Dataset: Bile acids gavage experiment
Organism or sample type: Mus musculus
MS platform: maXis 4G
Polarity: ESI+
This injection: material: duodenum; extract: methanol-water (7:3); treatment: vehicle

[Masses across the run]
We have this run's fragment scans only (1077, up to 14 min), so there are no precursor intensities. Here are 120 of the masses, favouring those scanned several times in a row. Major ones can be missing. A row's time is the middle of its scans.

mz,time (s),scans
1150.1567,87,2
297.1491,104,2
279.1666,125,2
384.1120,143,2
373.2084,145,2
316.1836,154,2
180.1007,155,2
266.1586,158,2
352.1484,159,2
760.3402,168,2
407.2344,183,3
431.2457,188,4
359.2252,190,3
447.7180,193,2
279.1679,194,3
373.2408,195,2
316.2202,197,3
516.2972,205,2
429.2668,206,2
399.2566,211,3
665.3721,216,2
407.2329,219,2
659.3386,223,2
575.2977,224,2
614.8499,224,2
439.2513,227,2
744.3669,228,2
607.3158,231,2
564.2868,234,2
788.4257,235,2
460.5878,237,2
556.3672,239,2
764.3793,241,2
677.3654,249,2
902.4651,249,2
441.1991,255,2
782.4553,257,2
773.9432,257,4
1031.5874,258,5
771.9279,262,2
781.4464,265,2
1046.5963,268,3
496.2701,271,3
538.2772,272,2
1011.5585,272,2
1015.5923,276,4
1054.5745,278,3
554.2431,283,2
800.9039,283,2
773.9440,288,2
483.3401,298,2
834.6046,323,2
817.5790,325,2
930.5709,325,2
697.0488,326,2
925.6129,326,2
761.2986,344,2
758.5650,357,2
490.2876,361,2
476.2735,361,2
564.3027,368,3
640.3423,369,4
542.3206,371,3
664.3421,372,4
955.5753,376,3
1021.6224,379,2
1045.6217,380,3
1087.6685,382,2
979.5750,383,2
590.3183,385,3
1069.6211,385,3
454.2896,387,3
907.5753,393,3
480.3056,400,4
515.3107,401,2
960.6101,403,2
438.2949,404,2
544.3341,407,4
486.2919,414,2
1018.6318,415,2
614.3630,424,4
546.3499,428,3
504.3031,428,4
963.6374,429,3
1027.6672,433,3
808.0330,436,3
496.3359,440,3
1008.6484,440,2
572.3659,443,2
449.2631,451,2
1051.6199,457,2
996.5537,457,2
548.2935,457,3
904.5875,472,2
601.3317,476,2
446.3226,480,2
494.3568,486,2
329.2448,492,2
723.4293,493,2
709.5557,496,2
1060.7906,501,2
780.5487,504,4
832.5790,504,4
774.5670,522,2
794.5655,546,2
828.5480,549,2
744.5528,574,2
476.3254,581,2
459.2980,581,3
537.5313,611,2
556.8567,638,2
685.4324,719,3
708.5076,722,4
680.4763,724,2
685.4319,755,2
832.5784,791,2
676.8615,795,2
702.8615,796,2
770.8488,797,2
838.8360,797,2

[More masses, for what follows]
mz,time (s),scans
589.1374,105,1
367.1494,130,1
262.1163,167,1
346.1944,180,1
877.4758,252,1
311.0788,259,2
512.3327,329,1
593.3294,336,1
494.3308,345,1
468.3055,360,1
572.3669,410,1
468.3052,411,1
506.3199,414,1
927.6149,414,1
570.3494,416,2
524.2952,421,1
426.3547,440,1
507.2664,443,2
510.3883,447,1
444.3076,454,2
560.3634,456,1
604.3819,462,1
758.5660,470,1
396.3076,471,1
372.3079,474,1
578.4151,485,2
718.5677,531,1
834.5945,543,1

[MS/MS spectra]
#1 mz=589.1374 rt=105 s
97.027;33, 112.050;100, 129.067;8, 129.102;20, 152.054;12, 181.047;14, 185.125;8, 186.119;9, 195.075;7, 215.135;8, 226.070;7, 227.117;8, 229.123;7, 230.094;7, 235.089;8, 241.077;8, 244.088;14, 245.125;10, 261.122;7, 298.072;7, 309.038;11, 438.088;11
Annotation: [M+H]+ of C19H25N8O12P; a weak lead is Nc1ccn(C2OC(COP(=O)(O)OC3C(CO)OC(n4cnc5c(=O)[nH]c(N)nc54)C3O)C(O)C2O)c(=O)n1 or something close to it.
Peak formulas, by exact mass:
129.102 C6H13N2O+
230.094 C10H17NO3P+
245.125 C9H17N4O4+
Structure candidates for C19H25N8O12P [M+H]+, most likely first:
28% Nc1ccn(C2OC(COP(=O)(O)OC3C(CO)OC(n4cnc5c(=O)[nH]c(N)nc54)C3O)C(O)C2O)c(=O)n1
11% Nc1ccn(C2OC(CO)C(OP(=O)(O)OCC3OC(n4cnc5c(=O)[nH]c(N)nc54)C(O)C3O)C2O)c(=O)n1
8% Nc1ccn(C2OC(COP(=O)(O)OCC3OC(n4cnc5c(=O)[nH]c(N)nc54)C(O)C3O)C(O)C2O)c(=O)n1
7% N=c1ccn(C2OC(CO)C(O)C2OP(=O)(O)OCC2OC(n3cnc4c(O)nc(=N)[nH]c43)C(O)C2O)c(O)n1
6% Nc1ccn(C2OC(COP(=O)(O)OC3C(O)C(CO)OC3n3cnc4c(=O)[nH]c(N)nc43)C(O)C2O)c(=O)n1
40% none of these

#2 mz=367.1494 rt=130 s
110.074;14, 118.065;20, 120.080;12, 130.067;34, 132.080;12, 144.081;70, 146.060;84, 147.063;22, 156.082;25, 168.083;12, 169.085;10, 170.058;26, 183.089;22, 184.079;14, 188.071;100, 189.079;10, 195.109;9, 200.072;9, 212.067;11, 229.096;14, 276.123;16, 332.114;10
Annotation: Formula C17H22N2O7, ion [M+H]+. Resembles 1-beta-D-Glucopyranosyl-L-tryptophan (OC1C(CO)OC(n2cc(CC(N)C(=O)O)c3ccccc32)C(O)C1O) but not peak for peak; possibly an isomer. Class: Nucleosides, nucleotides, and analogues > Nucleoside and nucleotide analogues.
Peak formulas, by exact mass:
118.065 C8H8N+
132.080 C9H10N+
144.081 C10H10N+
146.060 C9H8NO+
156.082 C11H10N+
170.058 C8H10O4+•
183.089 C9H13NO3+•
188.071 C11H10NO2+
200.072 C12H10NO2+
229.096 C10H15NO5+•
276.123 C15H18NO4+ loss of C2H5NO3
332.114 C17H18NO6+ loss of H2O + NH3

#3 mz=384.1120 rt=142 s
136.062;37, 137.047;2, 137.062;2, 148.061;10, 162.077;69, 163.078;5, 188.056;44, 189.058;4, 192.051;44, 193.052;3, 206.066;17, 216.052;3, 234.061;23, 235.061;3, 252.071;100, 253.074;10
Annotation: [M+H]+ of S-N6-succinyladenosine (C14H17N5O8); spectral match. O=C(O)CC(Nc1ncnc2c1ncn2C1OC(CO)C(O)C1O)C(=O)O. Compound class: Nucleosides, nucleotides, and analogues > Purine nucleosides.
Peak formulas, by exact mass:
136.062 C5H6N5+ protonated adenine
188.056 C7H10NO5+
192.051 C6H10NO6+
206.066 C7H12NO6+
234.061 C8H12NO7+

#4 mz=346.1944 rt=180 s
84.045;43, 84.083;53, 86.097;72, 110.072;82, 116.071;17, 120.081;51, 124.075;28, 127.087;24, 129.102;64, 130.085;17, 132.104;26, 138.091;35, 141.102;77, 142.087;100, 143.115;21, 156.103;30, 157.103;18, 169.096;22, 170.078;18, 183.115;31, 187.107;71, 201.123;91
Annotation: [M+H]+ of C15H27N3O6; a weak lead is Leu-Asp-Val, CC(C)CC(N)C(=O)NC(CC(=O)O)C(=O)NC(C(=O)O)C(C)C or something close to it.
Peak formulas, by exact mass:
84.045 C4H6NO+
86.097 C5H12N+
110.072 C5H8N3+
116.071 C5H10NO2+
120.081 C8H10N+
124.075 C7H10NO+
127.087 C6H11N2O+
129.102 C6H13N2O+
141.102 C7H13N2O+
142.087 C7H12NO2+
156.103 C8H14NO2+
170.078 C3H12N3O5+
187.107 C8H15N2O3+
201.123 C9H17N2O3+

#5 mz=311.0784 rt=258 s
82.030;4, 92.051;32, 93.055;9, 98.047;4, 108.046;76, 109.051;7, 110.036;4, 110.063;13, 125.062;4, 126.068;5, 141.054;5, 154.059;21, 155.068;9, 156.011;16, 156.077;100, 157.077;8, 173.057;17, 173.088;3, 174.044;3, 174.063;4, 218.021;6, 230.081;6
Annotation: [M+H]+, C12H14N4O4S, COc1cc(NS(=O)(=O)c2ccc(N)cc2)nc(OC)n1, Sulfadimethoxine [level 2] Could also be Sulfadoxine (COc1ncnc(NS(=O)(=O)c2ccc(N)cc2)c1OC).
Peak formulas, by exact mass:
141.054 C7H9O3+
156.011 C6H6NO2S+
156.077 C6H10N3O2+
173.057 C6H9N2O4+

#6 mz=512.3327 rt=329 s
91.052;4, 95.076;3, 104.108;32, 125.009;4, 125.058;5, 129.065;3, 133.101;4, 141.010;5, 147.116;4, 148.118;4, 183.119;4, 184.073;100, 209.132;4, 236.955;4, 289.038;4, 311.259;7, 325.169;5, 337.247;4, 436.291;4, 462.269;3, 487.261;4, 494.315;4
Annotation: A weak lead: LPC 16:0;O, C24H50NO8P, [M+H]+.
Peak formulas, by exact mass:
104.108 C5H14NO+
133.101 C10H13+
311.259 C19H35O3+

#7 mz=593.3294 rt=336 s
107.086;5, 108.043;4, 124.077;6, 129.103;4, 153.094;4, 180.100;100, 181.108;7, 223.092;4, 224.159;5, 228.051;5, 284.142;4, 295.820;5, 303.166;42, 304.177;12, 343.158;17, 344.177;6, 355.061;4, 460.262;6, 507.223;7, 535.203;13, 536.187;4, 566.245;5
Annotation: [M+H]+ of C33H44N4O6; best candidate, uncertain: Urobilinogen, CCC1=C(C)C(Cc2[nH]c(Cc3[nH]c(CC4NC(=O)C(C)=C4CC)c(C)c3CCC(=O)O)c(CCC(=O)O)c2C)NC1=O. Likely class: Tetrapyrroles and derivatives.
Peak formulas, by exact mass:
107.086 C8H11+
124.077 C7H10NO+
223.092 C7H15N2O6+
228.051 C9H10NO6+
303.166 C12H23N4O5+
304.177 C14H26NO6+
343.158 C23H21NO2+•
344.177 C22H22N3O+
Structure candidates for C33H44N4O6 [M+H]+, most likely first:
59% Urobilinogen, CCC1=C(C)C(Cc2[nH]c(Cc3[nH]c(CC4NC(=O)C(C)=C4CC)c(C)c3CCC(=O)O)c(CCC(=O)O)c2C)NC1=O
6% CCC1=C(C)C(Cc2[nH]c(Cc3[nH]c(CC4NC(=O)C(CC)=C4C)c(C)c3CCC(=O)O)c(CCC(=O)O)c2C)NC1=O
35% none of these

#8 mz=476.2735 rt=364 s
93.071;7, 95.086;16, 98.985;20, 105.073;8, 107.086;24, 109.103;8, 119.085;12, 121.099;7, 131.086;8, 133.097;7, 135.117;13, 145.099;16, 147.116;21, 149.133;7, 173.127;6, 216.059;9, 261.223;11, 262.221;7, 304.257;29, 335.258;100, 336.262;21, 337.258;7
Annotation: lysophosphatidylethanolamine; LPE 18:3; C23H42NO7P; [M+H]+.
Peak formulas, by exact mass:
95.086 C7H11+
98.985 H4O4P+
107.086 C8H11+
131.086 C10H11+
135.117 C10H15+
147.116 C11H15+
149.133 C11H17+
335.258 C21H35O3+

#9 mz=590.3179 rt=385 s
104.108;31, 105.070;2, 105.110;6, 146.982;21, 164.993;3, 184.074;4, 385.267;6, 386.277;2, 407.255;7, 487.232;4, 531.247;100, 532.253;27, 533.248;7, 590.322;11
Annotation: A weak lead: LPC 22:6, C30H50NO7P, [M+Na]+.
Peak formulas, by exact mass:
104.108 C5H14NO+
146.982 C2H5NaO4P+
407.255 C18H41NaO6P+
531.247 C27H41NaO7P+ loss of C3H9N
590.322 C30H50NNaO7P+ precursor

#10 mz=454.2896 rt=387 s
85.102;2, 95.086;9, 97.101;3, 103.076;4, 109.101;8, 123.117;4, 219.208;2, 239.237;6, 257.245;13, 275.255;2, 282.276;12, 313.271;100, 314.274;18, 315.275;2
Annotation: [M+H]+ of LPE 16:0, C21H44NO7P; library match, given at the level the spectrum supports.
Peak formulas, by exact mass:
95.086 C7H11+
97.101 C7H13+
103.076 C5H11O2+
109.101 C8H13+
123.117 C9H15+
239.237 C16H31O+

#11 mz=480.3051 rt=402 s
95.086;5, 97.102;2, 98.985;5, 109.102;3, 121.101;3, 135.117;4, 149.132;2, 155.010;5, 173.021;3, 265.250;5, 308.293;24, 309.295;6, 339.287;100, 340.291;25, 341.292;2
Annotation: [M+H]+ of LPE 18:1, C23H46NO7P; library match, given at the level the spectrum supports. Double-bond position and branching are not determined. (lysophosphatidylethanolamine).
Peak formulas, by exact mass:
95.086 C7H11+
98.985 H4O4P+
109.102 C8H13+
121.101 C9H13+
135.117 C10H15+
155.010 C3H8O5P+
173.021 C3H10O6P+

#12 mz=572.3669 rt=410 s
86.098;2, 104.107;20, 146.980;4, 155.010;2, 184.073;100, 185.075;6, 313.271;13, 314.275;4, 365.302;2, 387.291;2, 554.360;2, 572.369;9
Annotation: A weak lead: LPC 22:4, C30H54NO7P, [M+H]+.
Peak formulas, by exact mass:
104.107 C5H14NO+
184.073 C5H15NO4P+
572.369 C30H55NO7P+ precursor

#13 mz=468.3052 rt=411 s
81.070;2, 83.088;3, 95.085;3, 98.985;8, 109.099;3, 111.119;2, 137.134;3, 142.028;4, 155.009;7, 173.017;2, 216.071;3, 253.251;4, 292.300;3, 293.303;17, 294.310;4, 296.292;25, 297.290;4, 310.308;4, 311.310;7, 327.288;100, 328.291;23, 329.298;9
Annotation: Fragments are those of a lysophosphatidylethanolamine. Mass fits LPE 17:0, C22H46NO7P, as [M+H]+. Branching and the place of the chain on the backbone are not determined.
Peak formulas, by exact mass:
98.985 H4O4P+

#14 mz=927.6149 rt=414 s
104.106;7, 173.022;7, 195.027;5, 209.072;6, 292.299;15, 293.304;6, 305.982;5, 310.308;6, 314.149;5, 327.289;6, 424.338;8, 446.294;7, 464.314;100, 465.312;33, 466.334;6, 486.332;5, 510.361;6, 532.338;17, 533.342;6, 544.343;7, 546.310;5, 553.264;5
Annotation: A weak lead: LPE O-18:2, C23H46NO6P, [2M+H]+. Another ion of the same compound would help confirm this.
Peak formulas, by exact mass:
173.022 C3H10O6P+
209.072 C13H9N2O+
292.299 C20H38N+
446.294 C23H46NO3P2+
464.314 C23H47NO6P+
544.343 C28H51NO7P+

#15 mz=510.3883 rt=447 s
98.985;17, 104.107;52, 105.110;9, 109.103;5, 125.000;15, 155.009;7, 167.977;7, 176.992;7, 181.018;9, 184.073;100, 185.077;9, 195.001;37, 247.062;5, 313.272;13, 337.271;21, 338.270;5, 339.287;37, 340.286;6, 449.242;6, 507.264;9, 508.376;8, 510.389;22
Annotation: A weak lead: LPC O-18:0, C26H56NO6P, [M+H]+.
Peak formulas, by exact mass:
98.985 H4O4P+
104.107 C5H14NO+
125.000 C2H6O4P+
184.073 C5H15NO4P+
510.389 C26H57NO6P+ precursor

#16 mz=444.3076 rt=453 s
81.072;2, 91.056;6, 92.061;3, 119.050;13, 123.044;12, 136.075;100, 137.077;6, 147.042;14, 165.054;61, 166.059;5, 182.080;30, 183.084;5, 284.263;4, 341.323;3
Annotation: FA 18:2 amide of tyrosine, C27H41NO4, [M+H]+ (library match).
Peak formulas, by exact mass:
119.050 C8H7O+
123.044 C7H7O2+
165.054 C9H9O3+

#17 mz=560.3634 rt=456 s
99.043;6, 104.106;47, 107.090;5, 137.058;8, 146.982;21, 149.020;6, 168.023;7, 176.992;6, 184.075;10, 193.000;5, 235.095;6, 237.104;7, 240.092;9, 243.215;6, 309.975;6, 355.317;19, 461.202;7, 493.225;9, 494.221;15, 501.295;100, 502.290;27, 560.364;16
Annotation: A weak lead: LPC 19:0, C27H56NO7P, [M+Na]+.
Peak formulas, by exact mass:
99.043 C3H8NaO2+
137.058 C6H10NaO2+
146.982 C2H5NaO4P+
176.992 C3H7NaO5P+
501.295 C24H47NaO7P+ loss of C3H9N
502.290 C23H46NNaO7P+ loss of C4H10
560.364 C27H56NNaO7P+ precursor

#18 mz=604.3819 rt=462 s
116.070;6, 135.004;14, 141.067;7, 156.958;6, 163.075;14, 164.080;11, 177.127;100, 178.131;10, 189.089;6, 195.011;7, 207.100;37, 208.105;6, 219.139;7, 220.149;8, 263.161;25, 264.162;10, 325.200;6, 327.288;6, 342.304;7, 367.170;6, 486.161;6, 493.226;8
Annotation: Likely Cc1cc(CCC(=O)OCCOCCOCCOC(=O)CCc2cc(C)c(O)c(C(C)(C)C)c2)cc(C(C)(C)C)c1O or a close isomer (C34H50O8, [M+NH4]+). A better scan would help confirm this.
Peak formulas, by exact mass:
163.075 C10H11O2+
177.127 C12H17O+
219.139 C14H19O2+
Structure candidates for C34H50O8 [M+NH4]+, most likely first:
38% Cc1cc(CCC(=O)OCCOCCOCCOC(=O)CCc2cc(C)c(O)c(C(C)(C)C)c2)cc(C(C)(C)C)c1O
3% Cc1cc(O)c(C(C)(C)C)cc1CCC(=O)OCCOCCOCCOC(=O)CCc1cc(C(C)(C)C)c(O)cc1C
3% Cc1cc(O)c(C(C)(C)C)cc1CCC(=O)OCCOCCOCCOC(=O)CCc1cc(C)c(O)c(C(C)(C)C)c1
56% none of these

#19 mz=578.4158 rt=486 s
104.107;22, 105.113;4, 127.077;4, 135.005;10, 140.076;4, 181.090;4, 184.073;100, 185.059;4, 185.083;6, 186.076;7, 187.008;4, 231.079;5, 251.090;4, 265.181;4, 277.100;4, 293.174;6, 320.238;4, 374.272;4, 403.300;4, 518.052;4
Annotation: Fragments are those of a lysophosphatidylcholine. Mass fits LPC 22:1, C30H60NO7P, as [M+H]+.
Peak formulas, by exact mass:
104.107 C5H14NO+
184.073 C5H15NO4P+
185.059 C5H14O5P+
231.079 C10H16O4P+
293.174 C17H25O4+

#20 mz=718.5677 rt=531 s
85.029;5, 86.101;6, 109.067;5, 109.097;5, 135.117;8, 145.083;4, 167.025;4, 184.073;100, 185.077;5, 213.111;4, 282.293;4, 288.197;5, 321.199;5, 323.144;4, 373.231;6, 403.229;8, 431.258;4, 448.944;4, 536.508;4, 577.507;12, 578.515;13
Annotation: Lipid: PC O-32:1 (C40H80NO7P, [M+H]+).
Peak formulas, by exact mass:
85.029 C4H5O2+
135.117 C10H15+
184.073 C5H15NO4P+
288.197 C18H26NO2+
578.515 C36H68NO4+

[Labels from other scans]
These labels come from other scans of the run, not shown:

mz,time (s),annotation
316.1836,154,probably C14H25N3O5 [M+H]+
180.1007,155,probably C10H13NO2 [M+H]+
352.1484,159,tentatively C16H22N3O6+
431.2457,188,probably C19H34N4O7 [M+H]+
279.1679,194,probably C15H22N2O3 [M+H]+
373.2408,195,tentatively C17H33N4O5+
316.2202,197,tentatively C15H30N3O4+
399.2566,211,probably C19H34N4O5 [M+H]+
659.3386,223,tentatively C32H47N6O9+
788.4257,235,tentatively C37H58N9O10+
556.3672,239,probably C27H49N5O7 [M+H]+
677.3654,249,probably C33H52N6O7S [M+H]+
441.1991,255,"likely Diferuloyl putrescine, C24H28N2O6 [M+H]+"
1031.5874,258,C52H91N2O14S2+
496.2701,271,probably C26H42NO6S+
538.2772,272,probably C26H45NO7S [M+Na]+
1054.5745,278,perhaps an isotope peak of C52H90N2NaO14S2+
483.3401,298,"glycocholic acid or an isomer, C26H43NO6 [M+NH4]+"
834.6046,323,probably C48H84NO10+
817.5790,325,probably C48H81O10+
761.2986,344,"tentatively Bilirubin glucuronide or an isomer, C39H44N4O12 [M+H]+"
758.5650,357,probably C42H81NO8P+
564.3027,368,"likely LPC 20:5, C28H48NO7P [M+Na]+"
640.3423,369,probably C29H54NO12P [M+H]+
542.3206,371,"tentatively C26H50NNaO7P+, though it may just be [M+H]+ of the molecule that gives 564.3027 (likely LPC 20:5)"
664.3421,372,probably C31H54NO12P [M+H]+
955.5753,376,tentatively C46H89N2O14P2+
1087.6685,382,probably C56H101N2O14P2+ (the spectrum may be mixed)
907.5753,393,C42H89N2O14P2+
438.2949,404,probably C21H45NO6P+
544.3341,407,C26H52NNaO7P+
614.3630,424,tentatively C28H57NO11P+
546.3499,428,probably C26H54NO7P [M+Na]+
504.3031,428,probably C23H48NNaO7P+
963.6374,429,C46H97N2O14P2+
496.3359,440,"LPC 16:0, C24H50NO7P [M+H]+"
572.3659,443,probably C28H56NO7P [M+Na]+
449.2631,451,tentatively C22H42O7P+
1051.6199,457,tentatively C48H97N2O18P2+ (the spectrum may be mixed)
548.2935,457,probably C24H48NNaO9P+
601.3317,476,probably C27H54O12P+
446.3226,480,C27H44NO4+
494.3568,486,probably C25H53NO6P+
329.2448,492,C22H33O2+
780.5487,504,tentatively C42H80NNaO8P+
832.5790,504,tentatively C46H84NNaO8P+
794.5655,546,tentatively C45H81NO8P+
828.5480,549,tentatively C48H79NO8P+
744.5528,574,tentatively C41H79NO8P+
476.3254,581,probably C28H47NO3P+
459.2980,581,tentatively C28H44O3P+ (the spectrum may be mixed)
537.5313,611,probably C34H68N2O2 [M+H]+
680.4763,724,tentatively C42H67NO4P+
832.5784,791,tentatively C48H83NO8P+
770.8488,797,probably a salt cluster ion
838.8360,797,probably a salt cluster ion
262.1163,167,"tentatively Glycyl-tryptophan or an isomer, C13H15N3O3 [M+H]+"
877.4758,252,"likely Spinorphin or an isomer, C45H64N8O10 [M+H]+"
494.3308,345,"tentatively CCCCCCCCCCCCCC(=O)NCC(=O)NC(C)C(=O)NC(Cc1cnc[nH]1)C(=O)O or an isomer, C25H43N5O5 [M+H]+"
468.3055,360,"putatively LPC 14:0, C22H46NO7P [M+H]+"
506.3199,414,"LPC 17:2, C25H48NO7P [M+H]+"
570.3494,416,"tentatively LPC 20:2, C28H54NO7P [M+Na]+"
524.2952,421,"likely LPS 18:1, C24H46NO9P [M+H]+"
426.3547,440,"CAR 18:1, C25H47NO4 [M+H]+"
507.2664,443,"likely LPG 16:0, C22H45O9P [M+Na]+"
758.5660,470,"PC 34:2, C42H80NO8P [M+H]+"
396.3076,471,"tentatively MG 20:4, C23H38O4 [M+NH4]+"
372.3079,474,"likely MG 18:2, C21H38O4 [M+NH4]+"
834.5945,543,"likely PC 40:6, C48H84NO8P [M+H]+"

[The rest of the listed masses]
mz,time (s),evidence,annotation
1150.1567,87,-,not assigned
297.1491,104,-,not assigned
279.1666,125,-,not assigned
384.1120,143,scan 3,"putatively S-N6-succinyladenosine, C14H17N5O8 [M+H]+"
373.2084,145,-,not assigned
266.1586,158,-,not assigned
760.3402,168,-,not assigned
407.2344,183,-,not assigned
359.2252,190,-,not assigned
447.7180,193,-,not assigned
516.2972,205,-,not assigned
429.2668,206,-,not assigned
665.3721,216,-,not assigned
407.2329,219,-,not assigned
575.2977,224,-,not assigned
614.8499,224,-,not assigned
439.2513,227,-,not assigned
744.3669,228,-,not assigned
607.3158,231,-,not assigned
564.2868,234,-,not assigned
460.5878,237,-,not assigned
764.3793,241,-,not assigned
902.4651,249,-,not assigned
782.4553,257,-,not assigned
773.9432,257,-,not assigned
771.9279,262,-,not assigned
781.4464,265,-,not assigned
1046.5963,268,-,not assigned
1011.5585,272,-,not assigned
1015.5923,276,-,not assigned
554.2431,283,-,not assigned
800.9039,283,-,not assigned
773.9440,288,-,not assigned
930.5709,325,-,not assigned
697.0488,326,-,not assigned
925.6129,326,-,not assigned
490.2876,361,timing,probably [M+Na]+ of the molecule that gives 468.3055 (putatively LPC 14:0)
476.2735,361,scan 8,"LPE 18:3, C23H42NO7P [M+H]+"
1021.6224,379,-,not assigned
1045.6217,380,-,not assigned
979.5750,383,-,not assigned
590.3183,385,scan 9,"tentatively LPC 22:6, C30H50NO7P [M+Na]+"
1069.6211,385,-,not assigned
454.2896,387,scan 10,"putatively LPE 16:0, C21H44NO7P [M+H]+"
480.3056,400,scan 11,"putatively LPE 18:1, C23H46NO7P [M+H]+"
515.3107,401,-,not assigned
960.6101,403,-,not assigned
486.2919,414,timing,probably [M+Na]+ of the molecule that gives 927.6149 (tentatively LPE O-18:2)
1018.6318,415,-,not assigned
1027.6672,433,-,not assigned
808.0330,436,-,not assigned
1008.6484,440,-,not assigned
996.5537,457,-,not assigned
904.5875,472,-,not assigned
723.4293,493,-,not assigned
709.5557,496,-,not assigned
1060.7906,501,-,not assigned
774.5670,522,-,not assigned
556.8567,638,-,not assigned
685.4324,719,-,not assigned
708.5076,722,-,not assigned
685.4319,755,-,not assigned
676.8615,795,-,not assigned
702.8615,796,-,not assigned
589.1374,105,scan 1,"tentatively Nc1ccn(C2OC(COP(=O)(O)OC3C(CO)OC(n4cnc5c(=O)[nH]c(N)nc54)C3O)C(O)C2O)c(=O)n1 or an isomer, C19H25N8O12P [M+H]+"
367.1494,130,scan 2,"tentatively 1-beta-D-Glucopyranosyl-L-tryptophan or an isomer, C17H22N2O7 [M+H]+"
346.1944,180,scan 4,"tentatively Leu-Asp-Val or an isomer, C15H27N3O6 [M+H]+"
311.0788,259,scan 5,"putatively Sulfadimethoxine or an isomer, C12H14N4O4S [M+H]+, often an added standard"
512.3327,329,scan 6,"tentatively LPC 16:0;O, C24H50NO8P [M+H]+"
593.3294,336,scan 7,"tentatively Urobilinogen, C33H44N4O6 [M+H]+"
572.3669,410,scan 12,"tentatively LPC 22:4, C30H54NO7P [M+H]+"
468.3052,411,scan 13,"LPE 17:0, C22H46NO7P [M+H]+"
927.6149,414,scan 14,"tentatively LPE O-18:2, C23H46NO6P [2M+H]+"
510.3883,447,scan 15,"tentatively LPC O-18:0, C26H56NO6P [M+H]+"
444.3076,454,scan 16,"putatively FA 18:2 amide of tyrosine, C27H41NO4 [M+H]+"
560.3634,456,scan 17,"tentatively LPC 19:0, C27H56NO7P [M+Na]+"
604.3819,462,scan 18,"likely Cc1cc(CCC(=O)OCCOCCOCCOC(=O)CCc2cc(C)c(O)c(C(C)(C)C)c2)cc(C(C)(C)C)c1O or an isomer, C34H50O8 [M+NH4]+, usually a lab contaminant"
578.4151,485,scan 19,"LPC 22:1, C30H60NO7P [M+H]+"
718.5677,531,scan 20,"PC O-32:1, C40H80NO7P [M+H]+"

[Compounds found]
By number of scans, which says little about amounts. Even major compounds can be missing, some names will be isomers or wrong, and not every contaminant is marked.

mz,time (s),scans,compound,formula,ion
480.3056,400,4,putatively LPE 18:1,C23H46NO7P,[M+H]+
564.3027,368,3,likely LPC 20:5,C28H48NO7P,[M+Na]+
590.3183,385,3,tentatively LPC 22:6,C30H50NO7P,[M+Na]+
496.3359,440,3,LPC 16:0,C24H50NO7P,[M+H]+
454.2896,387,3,putatively LPE 16:0,C21H44NO7P,[M+H]+
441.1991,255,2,likely Diferuloyl putrescine,C24H28N2O6,[M+H]+
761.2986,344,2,tentatively Bilirubin glucuronide or an isomer,C39H44N4O12,[M+H]+
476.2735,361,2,LPE 18:3,C23H42NO7P,[M+H]+
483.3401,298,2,glycocholic acid or an isomer,C26H43NO6,[M+NH4]+
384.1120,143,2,putatively S-N6-succinyladenosine,C14H17N5O8,[M+H]+
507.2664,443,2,likely LPG 16:0,C22H45O9P,[M+Na]+
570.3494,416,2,tentatively LPC 20:2,C28H54NO7P,[M+Na]+
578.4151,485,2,LPC 22:1,C30H60NO7P,[M+H]+
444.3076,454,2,putatively FA 18:2 amide of tyrosine,C27H41NO4,[M+H]+
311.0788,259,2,"putatively Sulfadimethoxine or an isomer, often an added standard",C12H14N4O4S,[M+H]+
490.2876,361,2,putatively LPC 14:0,C22H46NO7P,probably [M+Na]+
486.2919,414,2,tentatively LPE O-18:2,C23H46NO6P,probably [M+Na]+
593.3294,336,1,tentatively Urobilinogen,C33H44N4O6,[M+H]+
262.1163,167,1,tentatively Glycyl-tryptophan or an isomer,C13H15N3O3,[M+H]+
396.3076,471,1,tentatively MG 20:4,C23H38O4,[M+NH4]+
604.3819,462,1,"likely Cc1cc(CCC(=O)OCCOCCOCCOC(=O)CCc2cc(C)c(O)c(C(C)(C)C)c2)cc(C(C)(C)C)c1O or an isomer, usually a lab contaminant",C34H50O8,[M+NH4]+
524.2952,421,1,likely LPS 18:1,C24H46NO9P,[M+H]+
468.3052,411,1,LPE 17:0,C22H46NO7P,[M+H]+
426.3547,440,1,CAR 18:1,C25H47NO4,[M+H]+
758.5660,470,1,PC 34:2,C42H80NO8P,[M+H]+
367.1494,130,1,tentatively 1-beta-D-Glucopyranosyl-L-tryptophan or an isomer,C17H22N2O7,[M+H]+
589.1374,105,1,tentatively Nc1ccn(C2OC(COP(=O)(O)OC3C(CO)OC(n4cnc5c(=O)[nH]c(N)nc54)C3O)C(O)C2O)c(=O)n1 or an isomer,C19H25N8O12P,[M+H]+
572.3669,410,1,tentatively LPC 22:4,C30H54NO7P,[M+H]+
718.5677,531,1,PC O-32:1,C40H80NO7P,[M+H]+
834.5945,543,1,likely PC 40:6,C48H84NO8P,[M+H]+
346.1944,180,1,tentatively Leu-Asp-Val or an isomer,C15H27N3O6,[M+H]+
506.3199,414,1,LPC 17:2,C25H48NO7P,[M+H]+
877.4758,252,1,likely Spinorphin or an isomer,C45H64N8O10,[M+H]+
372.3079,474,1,likely MG 18:2,C21H38O4,[M+NH4]+
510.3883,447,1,tentatively LPC O-18:0,C26H56NO6P,[M+H]+
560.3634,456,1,tentatively LPC 19:0,C27H56NO7P,[M+Na]+
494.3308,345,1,tentatively CCCCCCCCCCCCCC(=O)NCC(=O)NC(C)C(=O)NC(Cc1cnc[nH]1)C(=O)O or an isomer,C25H43N5O5,[M+H]+
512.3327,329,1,tentatively LPC 16:0;O,C24H50NO8P,[M+H]+